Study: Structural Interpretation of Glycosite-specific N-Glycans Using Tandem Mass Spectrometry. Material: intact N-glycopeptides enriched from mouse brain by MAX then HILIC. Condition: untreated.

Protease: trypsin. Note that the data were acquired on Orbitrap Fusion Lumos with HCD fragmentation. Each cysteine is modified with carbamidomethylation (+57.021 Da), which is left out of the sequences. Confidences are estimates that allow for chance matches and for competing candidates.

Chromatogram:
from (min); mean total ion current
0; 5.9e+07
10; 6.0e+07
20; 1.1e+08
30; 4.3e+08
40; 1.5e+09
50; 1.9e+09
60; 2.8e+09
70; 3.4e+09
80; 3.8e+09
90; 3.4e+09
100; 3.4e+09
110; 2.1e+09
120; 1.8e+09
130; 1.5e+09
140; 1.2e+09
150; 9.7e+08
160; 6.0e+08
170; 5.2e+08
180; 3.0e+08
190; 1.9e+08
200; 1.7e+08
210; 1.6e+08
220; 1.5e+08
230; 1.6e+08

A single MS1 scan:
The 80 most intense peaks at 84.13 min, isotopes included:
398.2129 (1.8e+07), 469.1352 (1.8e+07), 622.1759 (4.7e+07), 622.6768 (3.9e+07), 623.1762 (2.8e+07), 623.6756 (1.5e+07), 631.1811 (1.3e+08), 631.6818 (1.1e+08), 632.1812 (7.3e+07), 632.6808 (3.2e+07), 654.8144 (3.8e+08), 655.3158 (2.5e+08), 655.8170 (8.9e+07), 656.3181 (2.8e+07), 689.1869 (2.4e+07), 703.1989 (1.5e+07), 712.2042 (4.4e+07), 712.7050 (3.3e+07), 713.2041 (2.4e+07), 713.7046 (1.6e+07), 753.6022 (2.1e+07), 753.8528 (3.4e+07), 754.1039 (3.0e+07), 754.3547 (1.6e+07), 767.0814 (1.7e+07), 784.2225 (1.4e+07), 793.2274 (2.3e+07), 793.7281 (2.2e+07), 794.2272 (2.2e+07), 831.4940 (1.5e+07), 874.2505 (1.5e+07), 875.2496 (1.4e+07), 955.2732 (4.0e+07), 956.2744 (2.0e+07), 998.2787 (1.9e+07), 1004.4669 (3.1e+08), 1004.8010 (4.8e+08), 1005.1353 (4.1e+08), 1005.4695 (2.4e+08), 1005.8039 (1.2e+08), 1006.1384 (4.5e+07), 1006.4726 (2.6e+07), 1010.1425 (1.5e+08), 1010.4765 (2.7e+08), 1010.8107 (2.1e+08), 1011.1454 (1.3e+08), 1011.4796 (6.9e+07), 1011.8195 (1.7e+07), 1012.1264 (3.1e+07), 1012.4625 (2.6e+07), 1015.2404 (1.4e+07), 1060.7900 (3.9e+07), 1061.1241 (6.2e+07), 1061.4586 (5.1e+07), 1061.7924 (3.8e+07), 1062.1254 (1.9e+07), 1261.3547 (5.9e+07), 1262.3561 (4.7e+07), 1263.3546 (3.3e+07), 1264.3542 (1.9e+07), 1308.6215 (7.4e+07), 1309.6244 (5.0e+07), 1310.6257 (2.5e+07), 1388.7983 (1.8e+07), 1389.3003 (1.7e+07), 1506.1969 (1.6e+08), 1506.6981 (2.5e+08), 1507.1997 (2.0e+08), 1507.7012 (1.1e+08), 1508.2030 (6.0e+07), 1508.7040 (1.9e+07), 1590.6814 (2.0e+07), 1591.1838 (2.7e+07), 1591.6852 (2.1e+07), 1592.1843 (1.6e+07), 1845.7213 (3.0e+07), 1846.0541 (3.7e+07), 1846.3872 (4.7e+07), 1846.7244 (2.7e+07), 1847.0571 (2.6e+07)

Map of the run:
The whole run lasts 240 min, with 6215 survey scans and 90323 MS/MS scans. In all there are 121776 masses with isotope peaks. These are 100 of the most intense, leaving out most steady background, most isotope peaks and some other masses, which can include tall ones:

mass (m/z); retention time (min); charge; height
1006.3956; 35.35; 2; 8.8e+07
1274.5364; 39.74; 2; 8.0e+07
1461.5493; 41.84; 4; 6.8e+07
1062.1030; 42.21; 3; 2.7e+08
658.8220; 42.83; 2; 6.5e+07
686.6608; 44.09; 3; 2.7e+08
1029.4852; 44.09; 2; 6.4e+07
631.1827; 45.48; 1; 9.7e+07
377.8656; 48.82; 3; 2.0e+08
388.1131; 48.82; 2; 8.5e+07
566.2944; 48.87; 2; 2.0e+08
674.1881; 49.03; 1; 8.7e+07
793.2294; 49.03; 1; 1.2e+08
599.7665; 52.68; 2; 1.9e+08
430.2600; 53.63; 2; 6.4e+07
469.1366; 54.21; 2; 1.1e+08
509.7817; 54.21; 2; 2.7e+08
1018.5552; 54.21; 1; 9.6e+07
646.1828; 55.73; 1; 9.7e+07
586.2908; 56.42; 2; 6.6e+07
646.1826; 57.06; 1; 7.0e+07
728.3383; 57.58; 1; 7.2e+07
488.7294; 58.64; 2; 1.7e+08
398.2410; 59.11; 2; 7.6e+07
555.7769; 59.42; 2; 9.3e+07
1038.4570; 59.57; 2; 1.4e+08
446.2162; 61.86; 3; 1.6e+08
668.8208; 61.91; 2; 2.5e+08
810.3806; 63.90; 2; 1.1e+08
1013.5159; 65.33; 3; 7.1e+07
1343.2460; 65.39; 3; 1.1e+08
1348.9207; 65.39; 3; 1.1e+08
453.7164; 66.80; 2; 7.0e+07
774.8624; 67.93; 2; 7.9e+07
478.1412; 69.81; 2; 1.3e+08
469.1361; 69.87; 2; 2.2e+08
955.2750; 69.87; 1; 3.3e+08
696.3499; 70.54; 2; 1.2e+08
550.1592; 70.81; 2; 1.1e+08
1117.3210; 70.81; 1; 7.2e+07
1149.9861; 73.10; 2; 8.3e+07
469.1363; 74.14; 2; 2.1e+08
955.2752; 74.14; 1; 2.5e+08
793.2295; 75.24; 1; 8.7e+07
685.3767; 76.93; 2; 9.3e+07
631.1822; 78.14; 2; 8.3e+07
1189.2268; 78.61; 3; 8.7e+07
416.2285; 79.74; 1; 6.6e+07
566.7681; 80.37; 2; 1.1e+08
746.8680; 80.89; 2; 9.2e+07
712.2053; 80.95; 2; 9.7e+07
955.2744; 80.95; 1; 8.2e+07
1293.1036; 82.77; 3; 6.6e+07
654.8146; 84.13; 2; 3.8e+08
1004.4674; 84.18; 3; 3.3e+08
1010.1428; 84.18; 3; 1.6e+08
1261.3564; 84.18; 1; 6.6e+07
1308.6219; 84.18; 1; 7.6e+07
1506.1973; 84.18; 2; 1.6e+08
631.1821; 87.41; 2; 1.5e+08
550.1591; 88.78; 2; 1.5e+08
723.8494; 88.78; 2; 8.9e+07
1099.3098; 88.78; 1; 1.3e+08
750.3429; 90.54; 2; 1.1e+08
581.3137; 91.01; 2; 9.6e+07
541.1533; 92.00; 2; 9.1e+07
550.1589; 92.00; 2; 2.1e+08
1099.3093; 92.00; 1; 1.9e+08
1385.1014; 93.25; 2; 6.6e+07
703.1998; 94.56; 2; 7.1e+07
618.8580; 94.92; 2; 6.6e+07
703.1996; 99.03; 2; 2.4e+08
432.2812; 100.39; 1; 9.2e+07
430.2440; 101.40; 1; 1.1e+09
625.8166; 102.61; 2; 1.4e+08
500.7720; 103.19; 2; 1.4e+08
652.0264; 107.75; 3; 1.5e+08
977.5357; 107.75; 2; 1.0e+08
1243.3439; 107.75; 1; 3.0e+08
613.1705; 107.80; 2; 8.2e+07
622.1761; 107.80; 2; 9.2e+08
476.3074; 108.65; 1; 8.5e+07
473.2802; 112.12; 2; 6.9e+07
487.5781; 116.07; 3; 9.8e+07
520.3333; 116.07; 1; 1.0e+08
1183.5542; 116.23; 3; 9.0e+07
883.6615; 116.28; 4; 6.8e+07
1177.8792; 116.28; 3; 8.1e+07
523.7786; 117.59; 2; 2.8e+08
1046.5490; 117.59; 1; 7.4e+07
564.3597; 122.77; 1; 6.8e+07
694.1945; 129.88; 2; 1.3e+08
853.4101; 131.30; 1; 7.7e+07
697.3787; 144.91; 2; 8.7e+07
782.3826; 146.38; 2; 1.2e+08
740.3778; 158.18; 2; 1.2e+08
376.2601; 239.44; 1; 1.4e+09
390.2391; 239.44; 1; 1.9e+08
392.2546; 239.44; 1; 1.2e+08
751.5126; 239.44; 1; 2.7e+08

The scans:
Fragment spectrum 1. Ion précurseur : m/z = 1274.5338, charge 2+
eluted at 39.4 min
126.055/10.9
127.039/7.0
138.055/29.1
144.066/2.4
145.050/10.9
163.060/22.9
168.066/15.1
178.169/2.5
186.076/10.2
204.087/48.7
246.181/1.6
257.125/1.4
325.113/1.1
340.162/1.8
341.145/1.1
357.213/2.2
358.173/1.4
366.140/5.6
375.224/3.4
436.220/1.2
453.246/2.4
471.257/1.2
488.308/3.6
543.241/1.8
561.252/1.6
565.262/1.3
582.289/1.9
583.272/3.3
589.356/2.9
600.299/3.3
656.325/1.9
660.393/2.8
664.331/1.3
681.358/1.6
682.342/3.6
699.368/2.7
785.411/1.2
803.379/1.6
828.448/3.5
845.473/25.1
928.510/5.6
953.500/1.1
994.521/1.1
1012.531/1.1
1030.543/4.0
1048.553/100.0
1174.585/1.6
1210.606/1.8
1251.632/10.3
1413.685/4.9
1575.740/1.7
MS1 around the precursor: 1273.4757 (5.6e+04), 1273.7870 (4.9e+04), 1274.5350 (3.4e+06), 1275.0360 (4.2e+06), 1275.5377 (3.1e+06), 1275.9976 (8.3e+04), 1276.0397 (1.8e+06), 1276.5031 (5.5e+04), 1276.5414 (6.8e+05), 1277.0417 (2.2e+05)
Best hit: AN(HexNAc2Hex8)ATIEVK [90%]
From: Neuroplastin (Nptn, P97300)
Peak annotations:
  138.055 ox HexNAc fragment
  144.066 ox HexNAc fragment
  168.066 ox HexNAc-2H2O
  186.076 ox HexNAc-H2O
  204.087 ox HexNAc
  246.181 y2
  257.125 b3
  340.162 b4-H2O
  341.145 b4-NH3
  357.213 y3-H2O
  358.173 b4
  366.140 ox HexHexNAc
  375.224 y3
  453.246 b5-H2O
  471.257 b5
  488.308 y4
  582.289 b6-H2O
  583.272 b6-NH3
  589.356 y5
  600.299 b6
  660.393 y6
  681.358 b7-H2O
  682.342 b7-NH3
  699.368 b7
  845.473 Y0
  1048.553 Y1
  1251.632 Y2
  1413.685 Y3
  1575.740 Y4

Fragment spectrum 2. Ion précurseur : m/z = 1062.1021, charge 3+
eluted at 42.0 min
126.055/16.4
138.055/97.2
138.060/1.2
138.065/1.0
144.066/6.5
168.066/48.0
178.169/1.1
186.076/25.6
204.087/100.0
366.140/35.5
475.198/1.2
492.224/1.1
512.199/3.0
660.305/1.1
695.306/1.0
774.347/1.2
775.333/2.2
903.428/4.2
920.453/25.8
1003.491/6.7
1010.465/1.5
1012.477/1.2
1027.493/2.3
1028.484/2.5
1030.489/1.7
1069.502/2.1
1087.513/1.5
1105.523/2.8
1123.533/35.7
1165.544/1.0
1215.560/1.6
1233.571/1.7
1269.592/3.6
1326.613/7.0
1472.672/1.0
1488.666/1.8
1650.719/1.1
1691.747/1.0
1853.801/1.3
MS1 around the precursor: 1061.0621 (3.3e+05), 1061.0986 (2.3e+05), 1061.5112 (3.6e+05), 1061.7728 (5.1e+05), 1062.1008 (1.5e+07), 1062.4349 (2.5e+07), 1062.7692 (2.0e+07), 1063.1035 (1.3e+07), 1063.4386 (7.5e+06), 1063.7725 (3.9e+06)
Best hit: LSVECANK carrying about 2264 Da of N-glycan of unsettled composition [90%]
From: Synaptophysin (Syp, Q62277)
Peak annotations:
  138.055 ox HexNAc fragment
  144.066 ox HexNAc fragment
  168.066 ox HexNAc-2H2O
  186.076 ox HexNAc-H2O
  204.087 ox HexNAc
  366.140 ox HexHexNAc
  475.198 y4-NH3
  492.224 y4
  512.199 ox HexHexNAcFuc
  660.305 b6
  774.347 b7
  920.453 Y0
  1123.533 Y1
  1269.592 Y1+Fuc
  1326.613 Y2
  1472.672 Y2+Fuc
  1488.666 Y3
  1650.719 Y4

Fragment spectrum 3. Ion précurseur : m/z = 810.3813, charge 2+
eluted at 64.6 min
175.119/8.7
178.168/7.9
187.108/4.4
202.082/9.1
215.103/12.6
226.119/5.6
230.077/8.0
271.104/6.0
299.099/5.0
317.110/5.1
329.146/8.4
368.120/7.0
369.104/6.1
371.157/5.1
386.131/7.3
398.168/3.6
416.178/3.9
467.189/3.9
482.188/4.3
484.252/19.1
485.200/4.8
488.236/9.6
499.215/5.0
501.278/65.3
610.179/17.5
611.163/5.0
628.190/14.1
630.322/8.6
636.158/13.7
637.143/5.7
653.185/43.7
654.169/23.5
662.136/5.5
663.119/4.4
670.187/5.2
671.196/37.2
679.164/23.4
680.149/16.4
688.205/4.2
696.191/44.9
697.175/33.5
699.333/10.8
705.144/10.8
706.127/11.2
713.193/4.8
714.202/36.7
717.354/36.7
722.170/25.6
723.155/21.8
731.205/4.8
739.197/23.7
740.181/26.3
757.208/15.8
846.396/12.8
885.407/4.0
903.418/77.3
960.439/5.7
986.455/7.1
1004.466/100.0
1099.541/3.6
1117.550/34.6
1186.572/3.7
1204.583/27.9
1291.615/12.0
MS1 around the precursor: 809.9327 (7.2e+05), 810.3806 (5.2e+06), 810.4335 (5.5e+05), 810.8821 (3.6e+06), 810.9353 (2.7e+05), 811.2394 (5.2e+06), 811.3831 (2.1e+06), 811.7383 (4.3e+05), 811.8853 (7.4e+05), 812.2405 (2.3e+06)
Best hit: VDNSSLTGESEPQTR [99%]
From: Sodium/potassium-transporting ATPase subunit alpha-3 (Atp1a3, Q6PIC6) (or a close relative)
Peak annotations:
  175.119 y1
  187.108 a2
  202.082 internal-NS
  215.103 b2
  226.119 internal-PQ
  230.077 internal-DN
  299.099 internal-DNS-H2O
  317.110 internal-DNS
  329.146 b3
  398.168 b4-H2O
  416.178 b4
  484.252 y4-NH3
  485.200 b5-H2O
  501.278 y4
  630.322 y5
  699.333 b7-H2O
  846.396 y7
  986.455 y9-H2O
  1004.466 y9
  1099.541 y10-H2O
  1117.550 y10
  1186.572 y11-H2O
  1204.583 y11
  1291.615 y12

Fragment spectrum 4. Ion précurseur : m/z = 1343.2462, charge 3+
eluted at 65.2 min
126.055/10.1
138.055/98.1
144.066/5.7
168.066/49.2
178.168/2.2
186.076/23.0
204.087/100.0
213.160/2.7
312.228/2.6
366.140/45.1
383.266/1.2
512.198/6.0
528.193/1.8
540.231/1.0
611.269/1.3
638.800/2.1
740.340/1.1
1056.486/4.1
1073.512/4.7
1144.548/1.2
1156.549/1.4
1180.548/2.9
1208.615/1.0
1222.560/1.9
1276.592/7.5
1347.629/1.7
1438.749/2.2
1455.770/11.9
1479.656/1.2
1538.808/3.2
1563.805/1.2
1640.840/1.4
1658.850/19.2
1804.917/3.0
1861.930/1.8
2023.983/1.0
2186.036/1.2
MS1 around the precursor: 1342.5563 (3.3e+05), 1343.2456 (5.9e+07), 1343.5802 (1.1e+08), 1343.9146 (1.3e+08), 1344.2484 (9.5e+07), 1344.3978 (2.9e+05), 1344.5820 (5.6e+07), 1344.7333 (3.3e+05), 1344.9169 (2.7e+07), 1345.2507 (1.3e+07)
Best hit: VLVAPPSEEANTTK, glycosylated (about 2571 Da of glycan, composition uncertain), taking the precursor as the M+1 isotope peak [90%]
From: Excitatory amino acid transporter 2 (Slc1a2, P43006)
Peak annotations:
  138.055 ox HexNAc fragment
  144.066 ox HexNAc fragment
  168.066 ox HexNAc-2H2O
  186.076 ox HexNAc-H2O
  204.087 ox HexNAc
  213.160 b2
  312.228 b3
  366.140 ox HexHexNAc
  383.266 b4
  512.198 ox HexHexNAcFuc
  528.193 ox Hex2HexNAc
  540.231 internal-PPSEE
  611.269 internal-PPSEEA
  1056.486 y10-NH3
  1073.512 y10
  1144.548 y11
  1208.615 b12
  1455.770 Y0
  1658.850 Y1
  1804.917 Y1+Fuc
  1861.930 Y2
  2023.983 Y3
  2186.036 Y4

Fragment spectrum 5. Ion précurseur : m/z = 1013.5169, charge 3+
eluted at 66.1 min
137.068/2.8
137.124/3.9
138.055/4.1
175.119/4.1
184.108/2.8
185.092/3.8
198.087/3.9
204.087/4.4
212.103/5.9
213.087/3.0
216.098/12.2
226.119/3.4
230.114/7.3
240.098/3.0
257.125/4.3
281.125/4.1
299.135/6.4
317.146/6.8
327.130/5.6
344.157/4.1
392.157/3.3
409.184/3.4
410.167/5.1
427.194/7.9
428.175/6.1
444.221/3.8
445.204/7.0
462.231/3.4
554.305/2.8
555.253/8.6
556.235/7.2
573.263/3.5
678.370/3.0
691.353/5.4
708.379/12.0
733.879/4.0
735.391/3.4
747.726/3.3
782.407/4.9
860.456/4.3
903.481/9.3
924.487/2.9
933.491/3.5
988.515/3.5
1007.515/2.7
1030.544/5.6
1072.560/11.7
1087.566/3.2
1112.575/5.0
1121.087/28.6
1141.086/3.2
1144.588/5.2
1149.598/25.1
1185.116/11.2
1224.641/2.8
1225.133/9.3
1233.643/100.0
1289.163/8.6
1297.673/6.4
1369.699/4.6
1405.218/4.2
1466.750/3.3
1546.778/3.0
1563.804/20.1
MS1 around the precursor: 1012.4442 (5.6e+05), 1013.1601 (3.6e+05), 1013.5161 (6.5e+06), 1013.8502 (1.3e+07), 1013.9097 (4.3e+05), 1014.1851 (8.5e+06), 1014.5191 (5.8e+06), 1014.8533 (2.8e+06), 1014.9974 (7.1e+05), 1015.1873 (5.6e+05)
Best hit: QTSQQPAGPPAQQRPPPQGGPPQPGPGPQR [99%]
From: Synapsin-1 (Syn1, O88935)
Peak annotations:
  175.119 y1
  198.087 internal-SQ-H2O
  212.103 b2-H2O
  213.087 b2-NH3
  216.098 internal-SQ
  226.119 internal-QP
  230.114 b2
  257.125 internal-QQ
  299.135 b3-H2O
  317.146 b3
  344.157 internal-SQQ
  427.194 b4-H2O
  428.175 b4-NH3
  445.204 b4
  554.305 y5
  555.253 b5-H2O
  556.235 b5-NH3
  573.263 b5
  678.370 internal-PPAQQR
  691.353 y7-NH3
  708.379 y7
  733.879 y15²⁺
  782.407 y16²⁺
  860.456 y17²⁺
  924.487 y18²⁺
  933.491 y9
  988.515 y19²⁺
  1007.515 parent-H2O³⁺
  1030.544 y10
  1072.560 y21²⁺
  1087.566 y11
  1112.575 y22-NH3²⁺
  1121.087 y22²⁺
  1141.086 y23-NH3²⁺
  1144.588 y12
  1149.598 y23²⁺
  1185.116 y24²⁺
  1225.133 y25-NH3²⁺
  1233.643 y25²⁺
  1289.163 y26-NH3²⁺
  1297.673 y26²⁺
  1369.699 y14
  1405.218 y28²⁺
  1466.750 y15
  1546.778 y16-NH3
  1563.804 y16

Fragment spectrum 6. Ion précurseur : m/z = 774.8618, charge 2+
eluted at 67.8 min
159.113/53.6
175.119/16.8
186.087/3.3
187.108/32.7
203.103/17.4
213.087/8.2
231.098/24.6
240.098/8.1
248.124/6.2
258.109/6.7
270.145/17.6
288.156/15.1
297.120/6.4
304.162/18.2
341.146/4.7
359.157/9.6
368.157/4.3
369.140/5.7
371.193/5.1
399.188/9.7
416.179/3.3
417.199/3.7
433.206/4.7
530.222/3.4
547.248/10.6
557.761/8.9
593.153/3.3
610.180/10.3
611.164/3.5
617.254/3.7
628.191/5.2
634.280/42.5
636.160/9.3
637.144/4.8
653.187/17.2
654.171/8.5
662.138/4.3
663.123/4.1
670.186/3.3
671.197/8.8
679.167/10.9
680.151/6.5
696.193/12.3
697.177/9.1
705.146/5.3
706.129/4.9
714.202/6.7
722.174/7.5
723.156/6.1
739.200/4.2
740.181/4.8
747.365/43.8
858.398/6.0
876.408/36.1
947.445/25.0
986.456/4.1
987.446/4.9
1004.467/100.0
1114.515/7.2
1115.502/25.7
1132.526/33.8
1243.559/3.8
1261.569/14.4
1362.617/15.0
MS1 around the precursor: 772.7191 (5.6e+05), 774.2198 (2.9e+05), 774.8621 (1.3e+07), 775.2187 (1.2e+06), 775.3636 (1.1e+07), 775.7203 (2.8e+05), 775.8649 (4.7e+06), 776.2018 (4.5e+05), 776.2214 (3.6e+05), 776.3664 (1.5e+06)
Best hit: SVTEQGAELSNEER [99%]
From: 14-3-3 protein zeta/delta (Ywhaz, P63101)
Peak annotations:
  159.113 a2
  175.119 y1
  186.087 internal-QG
  187.108 b2
  203.103 internal-TE-CO
  213.087 internal-TE-H2O
  231.098 internal-TE
  240.098 internal-EQ-H2O
  258.109 internal-EQ
  270.145 b3-H2O
  288.156 b3
  304.162 y2
  341.146 internal-TEQ-H2O
  359.157 internal-TEQ
  371.193 internal-GAEL
  399.188 b4-H2O
  416.179 y3-NH3
  417.199 b4
  433.206 y3
  530.222 y4-NH3
  547.248 y4
  557.761 y10-H2O²⁺
  617.254 y5-NH3
  634.280 y5
  747.365 y6
  858.398 y7-H2O
  876.408 y7
  947.445 y8
  986.456 y9-H2O
  987.446 y9-NH3
  1004.467 y9
  1114.515 y10-H2O
  1115.502 y10-NH3
  1132.526 y10
  1243.559 y11-H2O
  1261.569 y11
  1362.617 y12

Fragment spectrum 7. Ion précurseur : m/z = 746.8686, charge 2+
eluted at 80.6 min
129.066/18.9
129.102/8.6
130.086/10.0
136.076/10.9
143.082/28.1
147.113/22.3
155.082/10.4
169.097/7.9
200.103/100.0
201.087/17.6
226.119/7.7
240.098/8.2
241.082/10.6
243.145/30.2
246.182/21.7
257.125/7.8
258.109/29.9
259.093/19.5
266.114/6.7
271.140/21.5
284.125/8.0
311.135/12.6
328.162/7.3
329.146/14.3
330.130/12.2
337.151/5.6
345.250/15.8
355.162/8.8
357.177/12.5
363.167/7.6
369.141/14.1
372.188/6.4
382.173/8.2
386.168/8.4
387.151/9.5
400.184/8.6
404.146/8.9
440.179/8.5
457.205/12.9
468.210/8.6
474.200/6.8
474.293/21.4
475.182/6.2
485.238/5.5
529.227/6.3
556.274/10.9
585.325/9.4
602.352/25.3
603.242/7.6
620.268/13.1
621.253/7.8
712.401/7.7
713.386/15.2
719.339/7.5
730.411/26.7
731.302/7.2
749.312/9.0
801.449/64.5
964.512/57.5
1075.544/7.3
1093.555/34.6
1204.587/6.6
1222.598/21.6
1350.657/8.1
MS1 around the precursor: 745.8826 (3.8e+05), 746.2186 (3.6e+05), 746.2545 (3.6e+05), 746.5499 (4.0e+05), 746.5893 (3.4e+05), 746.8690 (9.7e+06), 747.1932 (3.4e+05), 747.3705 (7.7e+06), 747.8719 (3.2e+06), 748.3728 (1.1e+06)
Best hit: AAGAEEYAQQEVVK [99%]
From: 2',3'-cyclic-nucleotide 3'-phosphodiesterase (Cnp, P16330)
Peak annotations:
  129.066 internal-AG
  129.102 y1-H2O
  130.086 y1-NH3
  136.076 imm(Y)
  143.082 b2
  147.113 y1
  200.103 b3
  201.087 internal-AE
  240.098 internal-QE-H2O
  241.082 internal-EE-H2O
  243.145 a4
  246.182 y2
  257.125 internal-QQ
  258.109 internal-QE
  259.093 internal-EE
  271.140 b4
  328.162 internal-AQQ
  329.146 internal-AGAE
  330.130 internal-AEE
  345.250 y3
  357.177 internal-QEV
  363.167 internal-YAQ
  372.188 a5
  382.173 b5-H2O
  386.168 internal-QQE
  387.151 internal-GAEE
  400.184 b5
  457.205 internal-AQQE
  474.293 y4
  485.238 internal-QQEV
  529.227 b6
  585.325 y5-NH3
  602.352 y5
  712.401 y6-H2O
  713.386 y6-NH3
  730.411 y6
  801.449 y7
  964.512 y8
  1075.544 y9-H2O
  1093.555 y9
  1204.587 y10-H2O
  1222.598 y10
  1350.657 y12

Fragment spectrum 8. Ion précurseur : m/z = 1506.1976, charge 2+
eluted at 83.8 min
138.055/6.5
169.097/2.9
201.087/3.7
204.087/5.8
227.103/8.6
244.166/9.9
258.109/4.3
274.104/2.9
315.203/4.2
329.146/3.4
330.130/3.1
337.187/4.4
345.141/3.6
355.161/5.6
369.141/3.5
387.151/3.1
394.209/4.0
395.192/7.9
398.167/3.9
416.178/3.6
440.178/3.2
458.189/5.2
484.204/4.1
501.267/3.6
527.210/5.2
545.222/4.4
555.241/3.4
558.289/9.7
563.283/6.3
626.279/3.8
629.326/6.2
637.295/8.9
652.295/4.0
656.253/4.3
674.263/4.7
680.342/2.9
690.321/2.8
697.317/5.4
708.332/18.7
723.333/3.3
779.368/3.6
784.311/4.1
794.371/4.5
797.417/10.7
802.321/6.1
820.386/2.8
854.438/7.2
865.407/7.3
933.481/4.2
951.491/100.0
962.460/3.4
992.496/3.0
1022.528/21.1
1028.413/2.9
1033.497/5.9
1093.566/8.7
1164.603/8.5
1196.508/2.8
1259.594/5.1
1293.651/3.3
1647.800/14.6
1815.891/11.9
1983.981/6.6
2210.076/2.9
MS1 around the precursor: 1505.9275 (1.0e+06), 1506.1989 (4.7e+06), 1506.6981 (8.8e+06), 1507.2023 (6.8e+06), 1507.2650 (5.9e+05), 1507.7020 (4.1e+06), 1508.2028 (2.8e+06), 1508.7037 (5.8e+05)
Best hit: SEGAAEEQPEPAPAPEQEAAAPGPAAGGEAPK [99%]
From: Brain acid soluble protein 1 (Basp1, Q91XV3)
Peak annotations:
  169.097 internal-PA
  201.087 internal-AE
  227.103 internal-PE
  244.166 y2
  258.109 internal-EQ
  274.104 b3
  315.203 y3
  329.146 internal-QEA
  330.130 internal-AEE
  337.187 internal-PAPA
  345.141 b4
  355.161 internal-EQP
  369.141 internal-EEQ-H2O
  387.151 internal-EEQ
  394.209 internal-PGPAA
  395.192 internal-PEPA
  398.167 b5-H2O
  416.178 b5
  458.189 internal-AEEQ
  484.204 internal-EEQP
  501.267 y5
  527.210 b6-H2O
  545.222 b6
  555.241 internal-PEQEA
  558.289 y6
  563.283 internal-PEPAPA
  626.279 internal-PEQEAA
  629.326 y7
  652.295 internal-PAPEQE
  656.253 b7-H2O
  674.263 b7
  784.311 b8-H2O
  797.417 y9
  802.321 b8
  854.438 y10
  933.481 y11-H2O
  951.491 y11
  992.496 y22²⁺
  1022.528 y12
  1028.413 b10
  1093.566 y13
  1164.603 y14
  1196.508 b12
  1293.651 y15
  1647.800 y18
  1815.891 y20
  1983.981 y22
  2210.076 y24

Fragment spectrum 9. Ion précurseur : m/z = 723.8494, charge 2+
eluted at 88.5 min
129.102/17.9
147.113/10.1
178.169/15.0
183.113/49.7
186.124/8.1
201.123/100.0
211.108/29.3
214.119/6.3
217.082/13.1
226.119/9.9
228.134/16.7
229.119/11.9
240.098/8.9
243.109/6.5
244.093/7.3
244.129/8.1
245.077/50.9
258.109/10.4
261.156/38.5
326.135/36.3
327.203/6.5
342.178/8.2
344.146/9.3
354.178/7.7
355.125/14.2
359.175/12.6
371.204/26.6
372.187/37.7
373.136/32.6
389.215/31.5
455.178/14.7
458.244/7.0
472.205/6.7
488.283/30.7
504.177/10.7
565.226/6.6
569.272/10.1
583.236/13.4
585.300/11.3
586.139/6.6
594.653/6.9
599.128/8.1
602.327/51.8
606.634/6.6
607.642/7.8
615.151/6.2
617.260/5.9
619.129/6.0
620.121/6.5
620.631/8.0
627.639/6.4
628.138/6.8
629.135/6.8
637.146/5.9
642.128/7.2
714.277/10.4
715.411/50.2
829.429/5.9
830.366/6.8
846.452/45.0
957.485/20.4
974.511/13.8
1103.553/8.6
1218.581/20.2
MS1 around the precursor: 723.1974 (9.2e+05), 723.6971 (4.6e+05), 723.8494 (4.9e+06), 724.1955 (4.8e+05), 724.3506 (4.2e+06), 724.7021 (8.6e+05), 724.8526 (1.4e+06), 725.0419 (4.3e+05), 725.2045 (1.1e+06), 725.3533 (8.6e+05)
Best hit: EVDEQMLNVQNK [99%]
From: Tubulin beta-4B chain (Tubb4b, P68372) (or a close relative)
Peak annotations:
  129.102 y1-H2O
  147.113 y1
  186.124 internal-NV-CO
  201.123 a2
  211.108 b2-H2O
  214.119 internal-NV
  217.082 internal-DE-CO
  228.134 internal-LN
  229.119 b2
  240.098 internal-EQ-H2O
  243.109 internal-QN
  244.129 y2-NH3
  245.077 internal-DE
  258.109 internal-EQ
  261.156 y2
  326.135 b3-H2O
  327.203 internal-LNV
  342.178 internal-NVQ
  344.146 b3
  355.125 internal-DEQ-H2O
  359.175 internal-MLN
  371.204 y3-H2O
  372.187 y3-NH3
  373.136 internal-DEQ
  389.215 y3
  455.178 b4-H2O
  458.244 internal-MLNV
  472.205 internal-VDEQ
  488.283 y4
  504.177 internal-DEQM
  583.236 b5-H2O
  585.300 y5-NH3
  602.327 y5
  714.277 b6-H2O
  715.411 y6
  829.429 y7-NH3
  846.452 y7
  957.485 y8-NH3
  974.511 y8
  1103.553 y9
  1218.581 y10

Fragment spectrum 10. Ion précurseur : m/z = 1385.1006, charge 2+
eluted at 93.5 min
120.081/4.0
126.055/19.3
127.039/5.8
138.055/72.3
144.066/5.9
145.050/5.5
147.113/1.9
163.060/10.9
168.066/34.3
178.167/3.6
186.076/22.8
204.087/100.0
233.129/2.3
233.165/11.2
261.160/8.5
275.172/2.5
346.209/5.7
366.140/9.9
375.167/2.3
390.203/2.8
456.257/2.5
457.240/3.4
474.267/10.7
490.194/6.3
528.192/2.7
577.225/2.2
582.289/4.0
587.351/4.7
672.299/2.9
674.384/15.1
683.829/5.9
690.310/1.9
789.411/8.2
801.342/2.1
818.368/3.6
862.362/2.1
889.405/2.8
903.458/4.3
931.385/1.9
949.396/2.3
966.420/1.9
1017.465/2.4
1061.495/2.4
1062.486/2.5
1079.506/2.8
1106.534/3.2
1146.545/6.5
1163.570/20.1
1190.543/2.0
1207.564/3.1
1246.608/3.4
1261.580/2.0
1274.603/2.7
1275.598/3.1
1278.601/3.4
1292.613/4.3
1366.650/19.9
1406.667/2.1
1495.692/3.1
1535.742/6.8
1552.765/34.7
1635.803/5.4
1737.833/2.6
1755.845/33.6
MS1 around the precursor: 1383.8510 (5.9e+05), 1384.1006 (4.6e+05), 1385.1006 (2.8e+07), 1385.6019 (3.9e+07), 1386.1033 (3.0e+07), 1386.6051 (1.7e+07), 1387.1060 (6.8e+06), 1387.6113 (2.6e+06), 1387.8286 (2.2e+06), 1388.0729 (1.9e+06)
Best hit: FLEPYN(HexNAc2Hex5)DSIQAQK [90%]
From: Sodium/potassium-transporting ATPase subunit beta-2 (Atp1b2, P14231)
Peak annotations:
  120.081 imm(F)
  138.055 ox HexNAc fragment
  144.066 ox HexNAc fragment
  147.113 y1
  168.066 ox HexNAc-2H2O
  186.076 ox HexNAc-H2O
  204.087 ox HexNAc
  233.165 a2
  261.160 b2
  275.172 y2
  346.209 y3
  366.140 ox HexHexNAc
  375.167 internal-PYN
  390.203 b3
  456.257 y4-H2O
  457.240 y4-NH3
  474.267 y4
  490.194 internal-PYND
  528.192 ox Hex2HexNAc
  577.225 internal-PYNDS
  582.289 y10²⁺
  587.351 y5
  674.384 y6
  690.310 internal-PYNDSI
  789.411 y7
  862.362 b7-NH3
  903.458 y8
  949.396 b8-NH3
  966.420 b8
  1061.495 b9-H2O
  1062.486 b9-NH3
  1079.506 b9
  1146.545 y10-NH3
  1163.570 y10
  1190.543 b10-NH3
  1207.564 b10
  1261.580 b11-NH3
  1274.603 y11-H2O
  1275.598 y11-NH3
  1278.601 b11
  1292.613 y11
  1406.667 b12
  1552.765 Y0
  1755.845 Y1

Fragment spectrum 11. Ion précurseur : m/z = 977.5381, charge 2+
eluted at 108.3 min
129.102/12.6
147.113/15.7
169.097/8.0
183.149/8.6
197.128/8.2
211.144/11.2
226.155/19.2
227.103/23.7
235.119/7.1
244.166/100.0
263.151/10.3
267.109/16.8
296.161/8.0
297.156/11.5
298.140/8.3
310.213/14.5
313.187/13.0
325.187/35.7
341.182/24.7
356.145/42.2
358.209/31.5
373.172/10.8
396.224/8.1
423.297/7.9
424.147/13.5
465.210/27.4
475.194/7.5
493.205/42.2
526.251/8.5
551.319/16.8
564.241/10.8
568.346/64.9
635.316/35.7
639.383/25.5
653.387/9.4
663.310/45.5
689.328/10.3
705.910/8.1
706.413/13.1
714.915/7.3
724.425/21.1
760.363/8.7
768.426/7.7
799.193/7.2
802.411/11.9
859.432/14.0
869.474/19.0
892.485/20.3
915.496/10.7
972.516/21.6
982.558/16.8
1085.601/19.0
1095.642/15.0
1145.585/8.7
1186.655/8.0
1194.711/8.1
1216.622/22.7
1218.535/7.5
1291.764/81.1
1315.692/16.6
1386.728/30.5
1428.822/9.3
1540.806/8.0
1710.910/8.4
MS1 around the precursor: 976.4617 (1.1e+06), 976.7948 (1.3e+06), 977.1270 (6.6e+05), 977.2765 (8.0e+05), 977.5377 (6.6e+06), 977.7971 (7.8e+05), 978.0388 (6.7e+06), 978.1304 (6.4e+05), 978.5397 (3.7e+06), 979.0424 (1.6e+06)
Best hit: VAPEEHPVLLTEAPLNPK [99%]
From: Actin, cytoplasmic 2 (Actg1, P63260) (or a close relative)
Peak annotations:
  129.102 y1-H2O
  147.113 y1
  169.097 internal-AP
  183.149 internal-PL-CO
  197.128 internal-PV
  211.144 internal-PL
  226.155 y2-H2O
  227.103 internal-PE
  235.119 internal-HP
  244.166 y2
  267.109 internal-EH
  298.140 internal-APE
  310.213 internal-PVL
  325.187 internal-PLN
  341.182 y3-NH3
  356.145 internal-PEE
  358.209 y3
  396.224 internal-APLN
  423.297 internal-PVLL
  493.205 internal-PEEH
  526.251 b5
  551.319 y5-NH3
  568.346 y5
  635.316 a6
  639.383 y6
  653.387 internal-PVLLTE
  663.310 b6
  689.328 internal-PEEHPV
  705.910 y13-H2O²⁺
  706.413 y13-H2O²⁺ isotope
  714.915 y13²⁺
  760.363 b7
  768.426 y7
  859.432 b8
  869.474 y8
  892.485 y16²⁺
  972.516 b9
  982.558 y9
  1085.601 b10
  1095.642 y10
  1186.655 b11
  1194.711 y11
  1291.764 y12
  1315.692 b12
  1386.728 b13
  1428.822 y13
  1710.910 b16

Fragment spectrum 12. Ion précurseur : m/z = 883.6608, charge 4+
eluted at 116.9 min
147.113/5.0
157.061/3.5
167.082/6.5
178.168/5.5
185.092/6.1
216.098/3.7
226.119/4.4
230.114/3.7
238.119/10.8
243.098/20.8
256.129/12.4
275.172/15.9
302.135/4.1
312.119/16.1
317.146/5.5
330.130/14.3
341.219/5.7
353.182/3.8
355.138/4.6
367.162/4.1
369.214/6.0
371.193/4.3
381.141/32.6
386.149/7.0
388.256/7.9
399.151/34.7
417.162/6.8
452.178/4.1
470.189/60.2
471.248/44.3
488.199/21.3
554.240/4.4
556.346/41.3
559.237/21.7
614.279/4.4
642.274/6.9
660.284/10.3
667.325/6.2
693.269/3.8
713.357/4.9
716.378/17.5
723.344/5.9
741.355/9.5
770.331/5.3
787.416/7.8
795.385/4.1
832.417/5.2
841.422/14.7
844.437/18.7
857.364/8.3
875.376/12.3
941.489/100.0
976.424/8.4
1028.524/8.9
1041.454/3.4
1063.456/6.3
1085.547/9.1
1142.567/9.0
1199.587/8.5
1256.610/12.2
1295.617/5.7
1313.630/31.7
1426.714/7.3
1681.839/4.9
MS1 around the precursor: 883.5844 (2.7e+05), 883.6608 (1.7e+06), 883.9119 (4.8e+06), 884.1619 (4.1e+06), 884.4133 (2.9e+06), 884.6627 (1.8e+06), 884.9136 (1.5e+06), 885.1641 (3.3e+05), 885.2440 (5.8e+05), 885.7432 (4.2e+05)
Best hit: (ac)-AESSAATQSPSVSSSSSGAEPSALGGGGGSPGACPALGAK [99%]
From: Reticulon-3 (Rtn3, Q9ES97)
Peak annotations:
  147.113 y1
  167.082 internal-SP-H2O
  185.092 internal-SP
  216.098 internal-QS
  226.119 internal-PGA
  230.114 internal-TQ
  238.119 internal-PSA-H2O
  243.098 b2
  256.129 internal-PSA
  275.172 y3
  302.135 a3
  312.119 b3-H2O
  317.146 internal-TQS
  330.130 b3
  369.214 internal-PSAL
  371.193 internal-SPSV
  386.149 internal-PGAC
  388.256 y4
  399.151 b4-H2O
  417.162 b4
  470.189 b5-H2O
  471.248 y10²⁺
  488.199 b5
  554.240 internal-PGACPA
  556.346 y6
  559.237 b6
  642.274 b7-H2O
  660.284 b7
  716.378 y7
  770.331 b8-H2O
  787.416 y8
  832.417 y20-H2O²⁺
  841.422 y20²⁺
  844.437 y9
  857.364 b9-H2O
  875.376 b9
  941.489 y10
  1028.524 y11
  1041.454 b11-H2O
  1085.547 y12
  1142.567 y13
  1199.587 y14
  1256.610 y15
  1295.617 y16-H2O
  1313.630 y16
  1426.714 y17
  1681.839 y20

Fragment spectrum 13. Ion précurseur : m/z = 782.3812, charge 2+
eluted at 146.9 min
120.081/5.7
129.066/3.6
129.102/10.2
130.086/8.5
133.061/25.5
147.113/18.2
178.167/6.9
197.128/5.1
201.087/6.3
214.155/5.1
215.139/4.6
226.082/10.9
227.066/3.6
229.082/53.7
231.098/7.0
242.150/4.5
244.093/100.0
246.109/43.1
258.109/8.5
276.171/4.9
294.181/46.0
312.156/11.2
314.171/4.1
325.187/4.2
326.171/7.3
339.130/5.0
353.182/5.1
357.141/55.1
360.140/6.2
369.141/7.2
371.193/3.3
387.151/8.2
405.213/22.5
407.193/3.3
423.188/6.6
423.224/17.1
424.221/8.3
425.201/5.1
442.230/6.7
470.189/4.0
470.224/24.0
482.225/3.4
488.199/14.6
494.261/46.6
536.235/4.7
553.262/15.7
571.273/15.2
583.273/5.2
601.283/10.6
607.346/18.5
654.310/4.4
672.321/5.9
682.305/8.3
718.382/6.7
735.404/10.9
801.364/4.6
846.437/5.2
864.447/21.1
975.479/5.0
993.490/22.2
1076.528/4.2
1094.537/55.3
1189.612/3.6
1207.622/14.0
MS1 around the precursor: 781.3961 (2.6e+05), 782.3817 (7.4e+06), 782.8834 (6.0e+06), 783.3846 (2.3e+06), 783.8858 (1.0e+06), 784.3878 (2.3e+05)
Best hit: (ac)-ADQLTEEQIAEFK [99%]
From: Calmodulin-1 (Calm1, P0DP26) (or a close relative)
Peak annotations:
  120.081 imm(F)
  129.102 y1-H2O
  130.086 y1-NH3
  147.113 y1
  197.128 internal-LT-H2O
  201.087 a2
  214.155 internal-QL-CO
  215.139 internal-LT
  229.082 b2
  231.098 internal-TE
  242.150 internal-QL
  244.093 internal-DQ
  258.109 internal-EQ
  276.171 y2-H2O
  294.181 y2
  314.171 internal-IAE
  339.130 b3-H2O
  353.182 internal-EQI-H2O
  357.141 b3
  360.140 internal-TEE
  369.141 internal-EEQ-H2O
  371.193 internal-EQI
  387.151 internal-EEQ
  405.213 y3-H2O
  423.224 y3
  442.230 a4
  470.224 b4
  488.199 internal-TEEQ
  494.261 y4
  553.262 b5-H2O
  571.273 b5
  607.346 y5
  682.305 b6-H2O
  718.382 y6-NH3
  735.404 y6
  846.437 y7-H2O
  864.447 y7
  975.479 y8-H2O
  993.490 y8
  1076.528 y9-H2O
  1094.537 y9
  1189.612 y10-H2O
  1207.622 y10

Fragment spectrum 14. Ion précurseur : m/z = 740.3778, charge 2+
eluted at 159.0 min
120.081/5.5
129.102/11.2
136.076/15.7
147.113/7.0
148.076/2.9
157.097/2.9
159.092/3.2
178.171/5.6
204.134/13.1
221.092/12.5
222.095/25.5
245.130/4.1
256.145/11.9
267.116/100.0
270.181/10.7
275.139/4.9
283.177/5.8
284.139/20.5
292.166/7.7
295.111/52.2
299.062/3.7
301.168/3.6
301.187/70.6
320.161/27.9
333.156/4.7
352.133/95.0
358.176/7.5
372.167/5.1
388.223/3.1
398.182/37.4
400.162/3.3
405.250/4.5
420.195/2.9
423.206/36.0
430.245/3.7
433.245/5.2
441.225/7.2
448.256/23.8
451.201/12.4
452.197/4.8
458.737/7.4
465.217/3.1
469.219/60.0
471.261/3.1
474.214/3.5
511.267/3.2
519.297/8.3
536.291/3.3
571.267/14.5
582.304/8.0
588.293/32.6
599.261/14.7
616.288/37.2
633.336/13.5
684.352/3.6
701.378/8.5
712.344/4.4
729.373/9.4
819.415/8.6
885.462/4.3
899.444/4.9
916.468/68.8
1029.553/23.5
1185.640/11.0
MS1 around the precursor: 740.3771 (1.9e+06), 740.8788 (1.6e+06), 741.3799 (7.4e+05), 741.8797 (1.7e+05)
Best hit: MYGVLPWNAFPGK [99%]
From: Myelin proteolipid protein (Plp1, P60202)
Peak annotations:
  120.081 imm(F)
  129.102 y1-H2O
  136.076 imm(Y)
  147.113 y1
  157.097 internal-GV
  159.092 imm(W)
  204.134 y2
  221.092 internal-YG
  245.130 internal-FP
  256.145 internal-PW-CO
  267.116 a2
  270.181 internal-GVL
  283.177 y3-H2O
  284.139 internal-PW
  295.111 b2
  301.187 y3
  320.161 internal-YGV
  333.156 internal-NAF
  352.133 b3
  372.167 internal-WNA
  398.182 internal-PWN
  423.206 a4
  430.245 y4-H2O
  433.245 internal-YGVL
  448.256 y4
  451.201 b4
  458.737 y8²⁺
  469.219 internal-PWNA
  511.267 internal-LPWN
  519.297 y5
  616.288 internal-PWNAF
  633.336 y6
  819.415 y7
  899.444 y8-NH3
  916.468 y8
  1029.553 y9
  1185.640 y11

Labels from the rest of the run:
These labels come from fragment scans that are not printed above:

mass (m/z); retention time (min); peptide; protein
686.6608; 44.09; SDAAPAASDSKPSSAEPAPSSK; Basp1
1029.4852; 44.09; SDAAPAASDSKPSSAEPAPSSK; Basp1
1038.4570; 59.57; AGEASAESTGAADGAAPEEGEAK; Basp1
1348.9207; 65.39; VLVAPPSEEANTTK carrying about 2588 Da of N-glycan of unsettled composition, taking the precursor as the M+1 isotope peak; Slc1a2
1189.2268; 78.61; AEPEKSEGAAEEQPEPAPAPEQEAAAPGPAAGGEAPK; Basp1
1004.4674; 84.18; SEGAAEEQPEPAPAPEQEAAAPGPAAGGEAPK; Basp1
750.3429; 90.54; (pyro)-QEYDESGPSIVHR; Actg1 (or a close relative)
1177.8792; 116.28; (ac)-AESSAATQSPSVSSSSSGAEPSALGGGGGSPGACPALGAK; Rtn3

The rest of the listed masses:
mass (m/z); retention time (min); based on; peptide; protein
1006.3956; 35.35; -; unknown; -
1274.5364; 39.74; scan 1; AN(HexNAc2Hex8)ATIEVK; Nptn
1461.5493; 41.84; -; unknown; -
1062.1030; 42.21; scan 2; LSVECANK with an N-glycan of about 2264 Da, composition not settled; Syp
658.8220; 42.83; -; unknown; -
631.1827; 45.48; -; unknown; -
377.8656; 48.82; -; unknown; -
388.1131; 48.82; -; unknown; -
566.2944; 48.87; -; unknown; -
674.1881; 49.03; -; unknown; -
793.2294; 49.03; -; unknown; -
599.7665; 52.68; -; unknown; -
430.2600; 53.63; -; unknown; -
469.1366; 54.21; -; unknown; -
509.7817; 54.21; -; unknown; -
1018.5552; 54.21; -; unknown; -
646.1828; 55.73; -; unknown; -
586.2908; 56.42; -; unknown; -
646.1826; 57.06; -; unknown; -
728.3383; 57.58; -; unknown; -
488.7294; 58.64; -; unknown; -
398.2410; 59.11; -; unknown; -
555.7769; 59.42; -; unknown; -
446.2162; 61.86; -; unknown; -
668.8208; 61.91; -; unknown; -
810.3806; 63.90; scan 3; VDNSSLTGESEPQTR; Atp1a3 (or a close relative)
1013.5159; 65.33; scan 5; QTSQQPAGPPAQQRPPPQGGPPQPGPGPQR; Syn1
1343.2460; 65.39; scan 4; VLVAPPSEEANTTK with an N-glycan of about 2571 Da, composition not settled, taking the precursor as the M+1 isotope peak; Slc1a2
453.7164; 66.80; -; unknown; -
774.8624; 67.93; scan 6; SVTEQGAELSNEER; Ywhaz
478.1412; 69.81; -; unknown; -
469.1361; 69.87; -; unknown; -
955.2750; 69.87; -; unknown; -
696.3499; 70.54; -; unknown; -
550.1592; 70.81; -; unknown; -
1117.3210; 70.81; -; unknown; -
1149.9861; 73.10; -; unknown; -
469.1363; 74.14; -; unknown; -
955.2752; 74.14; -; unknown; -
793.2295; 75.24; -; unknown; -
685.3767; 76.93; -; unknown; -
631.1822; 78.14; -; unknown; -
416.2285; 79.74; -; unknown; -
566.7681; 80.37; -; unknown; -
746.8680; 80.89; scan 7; AAGAEEYAQQEVVK; Cnp
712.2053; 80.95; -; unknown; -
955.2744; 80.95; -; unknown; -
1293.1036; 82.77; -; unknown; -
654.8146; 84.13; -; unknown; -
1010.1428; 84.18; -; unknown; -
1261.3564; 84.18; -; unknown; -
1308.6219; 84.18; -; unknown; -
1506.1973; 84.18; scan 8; SEGAAEEQPEPAPAPEQEAAAPGPAAGGEAPK; Basp1
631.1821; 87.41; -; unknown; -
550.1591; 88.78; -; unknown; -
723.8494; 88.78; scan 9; EVDEQMLNVQNK; Tubb4b (or a close relative)
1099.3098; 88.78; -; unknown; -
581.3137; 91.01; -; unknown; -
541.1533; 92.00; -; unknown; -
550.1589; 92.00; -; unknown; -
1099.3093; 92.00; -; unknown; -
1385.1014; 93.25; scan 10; FLEPYN(HexNAc2Hex5)DSIQAQK; Atp1b2
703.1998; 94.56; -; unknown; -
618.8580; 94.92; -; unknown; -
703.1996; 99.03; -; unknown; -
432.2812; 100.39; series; likely a PEG-type polymer or detergent, in a series 44.026 Da apart in neutral mass; -
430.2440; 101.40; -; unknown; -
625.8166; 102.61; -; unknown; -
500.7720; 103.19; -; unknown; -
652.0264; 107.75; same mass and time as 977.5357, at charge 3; VAPEEHPVLLTEAPLNPK; Actg1 (or a close relative)
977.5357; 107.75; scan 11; VAPEEHPVLLTEAPLNPK; Actg1 (or a close relative)
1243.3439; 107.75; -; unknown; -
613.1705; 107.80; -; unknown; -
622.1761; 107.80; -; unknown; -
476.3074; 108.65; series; likely a PEG-type polymer or detergent, in a series 44.026 Da apart in neutral mass; -
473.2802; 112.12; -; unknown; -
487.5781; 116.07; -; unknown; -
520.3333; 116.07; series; likely a PEG-type polymer or detergent, in a series 44.026 Da apart in neutral mass; -
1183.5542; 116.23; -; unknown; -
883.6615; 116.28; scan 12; (ac)-AESSAATQSPSVSSSSSGAEPSALGGGGGSPGACPALGAK; Rtn3
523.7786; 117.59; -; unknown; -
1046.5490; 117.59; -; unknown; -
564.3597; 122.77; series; likely a PEG-type polymer or detergent, in a series 44.026 Da apart in neutral mass; -
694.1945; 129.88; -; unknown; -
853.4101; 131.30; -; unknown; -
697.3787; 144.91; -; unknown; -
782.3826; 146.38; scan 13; (ac)-ADQLTEEQIAEFK; Calm1 (or a close relative)
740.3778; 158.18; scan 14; MYGVLPWNAFPGK; Plp1
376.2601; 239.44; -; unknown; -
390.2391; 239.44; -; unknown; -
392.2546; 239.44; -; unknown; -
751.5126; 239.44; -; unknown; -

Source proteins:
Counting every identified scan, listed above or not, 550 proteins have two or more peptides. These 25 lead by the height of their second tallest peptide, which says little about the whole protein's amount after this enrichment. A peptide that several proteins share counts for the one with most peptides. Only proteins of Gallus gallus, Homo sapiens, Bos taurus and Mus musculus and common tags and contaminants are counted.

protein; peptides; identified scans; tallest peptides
Brain acid soluble protein 1 (Basp1, Q91XV3); 17; 165; 3.3e+08 1.4e+08 8.7e+07
Actin, cytoplasmic 2 (Actg1, P63260); 17; 81; 1.5e+08 1.1e+08 1.0e+08
Sodium/potassium-transporting ATPase subunit alpha-3 (Atp1a3, Q6PIC6); 20; 72; 1.1e+08 5.1e+07 4.1e+07
Tubulin beta-4B chain (Tubb4b, P68372) (or a close relative); 27; 104; 8.9e+07 4.6e+07 4.3e+07
Tubulin alpha-1A chain (Tuba1a, P68369) (or a close relative); 20; 113; 1.6e+08 4.5e+07 4.2e+07
Tyrosine-protein phosphatase non-receptor type substrate 1 (Sirpa, P97797); 6; 58; 4.1e+07 3.9e+07 9.8e+06
Sodium/potassium-transporting ATPase subunit beta-1 (Atp1b1, P14094); 10; 448; 4.5e+07 3.5e+07 2.6e+07
Neuromodulin (Gap43, P06837); 9; 60; 3.6e+07 3.4e+07 1.8e+07
Glyceraldehyde-3-phosphate dehydrogenase (Gapdh, P16858); 12; 38; 3.2e+07 3.1e+07 2.8e+07
Excitatory amino acid transporter 2 (Slc1a2, P43006); 9; 1140; 1.1e+08 2.8e+07 2.4e+07
Vesicle-associated membrane protein 2 (Vamp2, P63044); 4; 42; 3.3e+07 2.8e+07 5.5e+06
Creatine kinase B-type (Ckb, Q04447); 13; 52; 2.8e+07 2.6e+07 1.5e+07
Sodium/potassium-transporting ATPase subunit beta-2 (Atp1b2, P14231); 12; 186; 6.6e+07 2.5e+07 7.2e+06
Thy-1 membrane glycoprotein (Thy1, P01831); 7; 334; 5.3e+07 2.3e+07 2.0e+07
Myristoylated alanine-rich C-kinase substrate (Marcks, P26645); 9; 55; 6.8e+07 2.2e+07 1.9e+07
Tubulin beta-2A chain (Tubb2a, Q7TMM9) (or a close relative); 8; 35; 2.9e+07 2.1e+07 1.3e+07
Dihydropyrimidinase-related protein 2 (Dpysl2, O08553); 11; 34; 2.7e+07 2.0e+07 2.0e+07
Neuroplastin (Nptn, P97300); 7; 324; 8.0e+07 1.9e+07 1.6e+07
Synapsin-1 (Syn1, O88935); 22; 155; 7.1e+07 1.9e+07 1.8e+07
14-3-3 protein zeta/delta (Ywhaz, P63101); 8; 43; 7.9e+07 1.9e+07 5.0e+06
Heat shock cognate 71 kDa protein (Hspa8, P63017); 13; 57; 2.0e+07 1.7e+07 1.7e+07
Calmodulin-1 (Calm1, P0DP26); 5; 33; 1.2e+08 1.6e+07 1.3e+07
Aconitate hydratase, mitochondrial (Aco2, Q99KI0); 17; 44; 1.7e+07 1.5e+07 8.2e+06
Non-selective voltage-gated ion channel VDAC1 (Vdac1, Q60932); 4; 13; 2.0e+07 1.5e+07 5.0e+06
Syntaxin-1B (Stx1b, P61264); 8; 11; 1.6e+07 1.5e+07 7.8e+06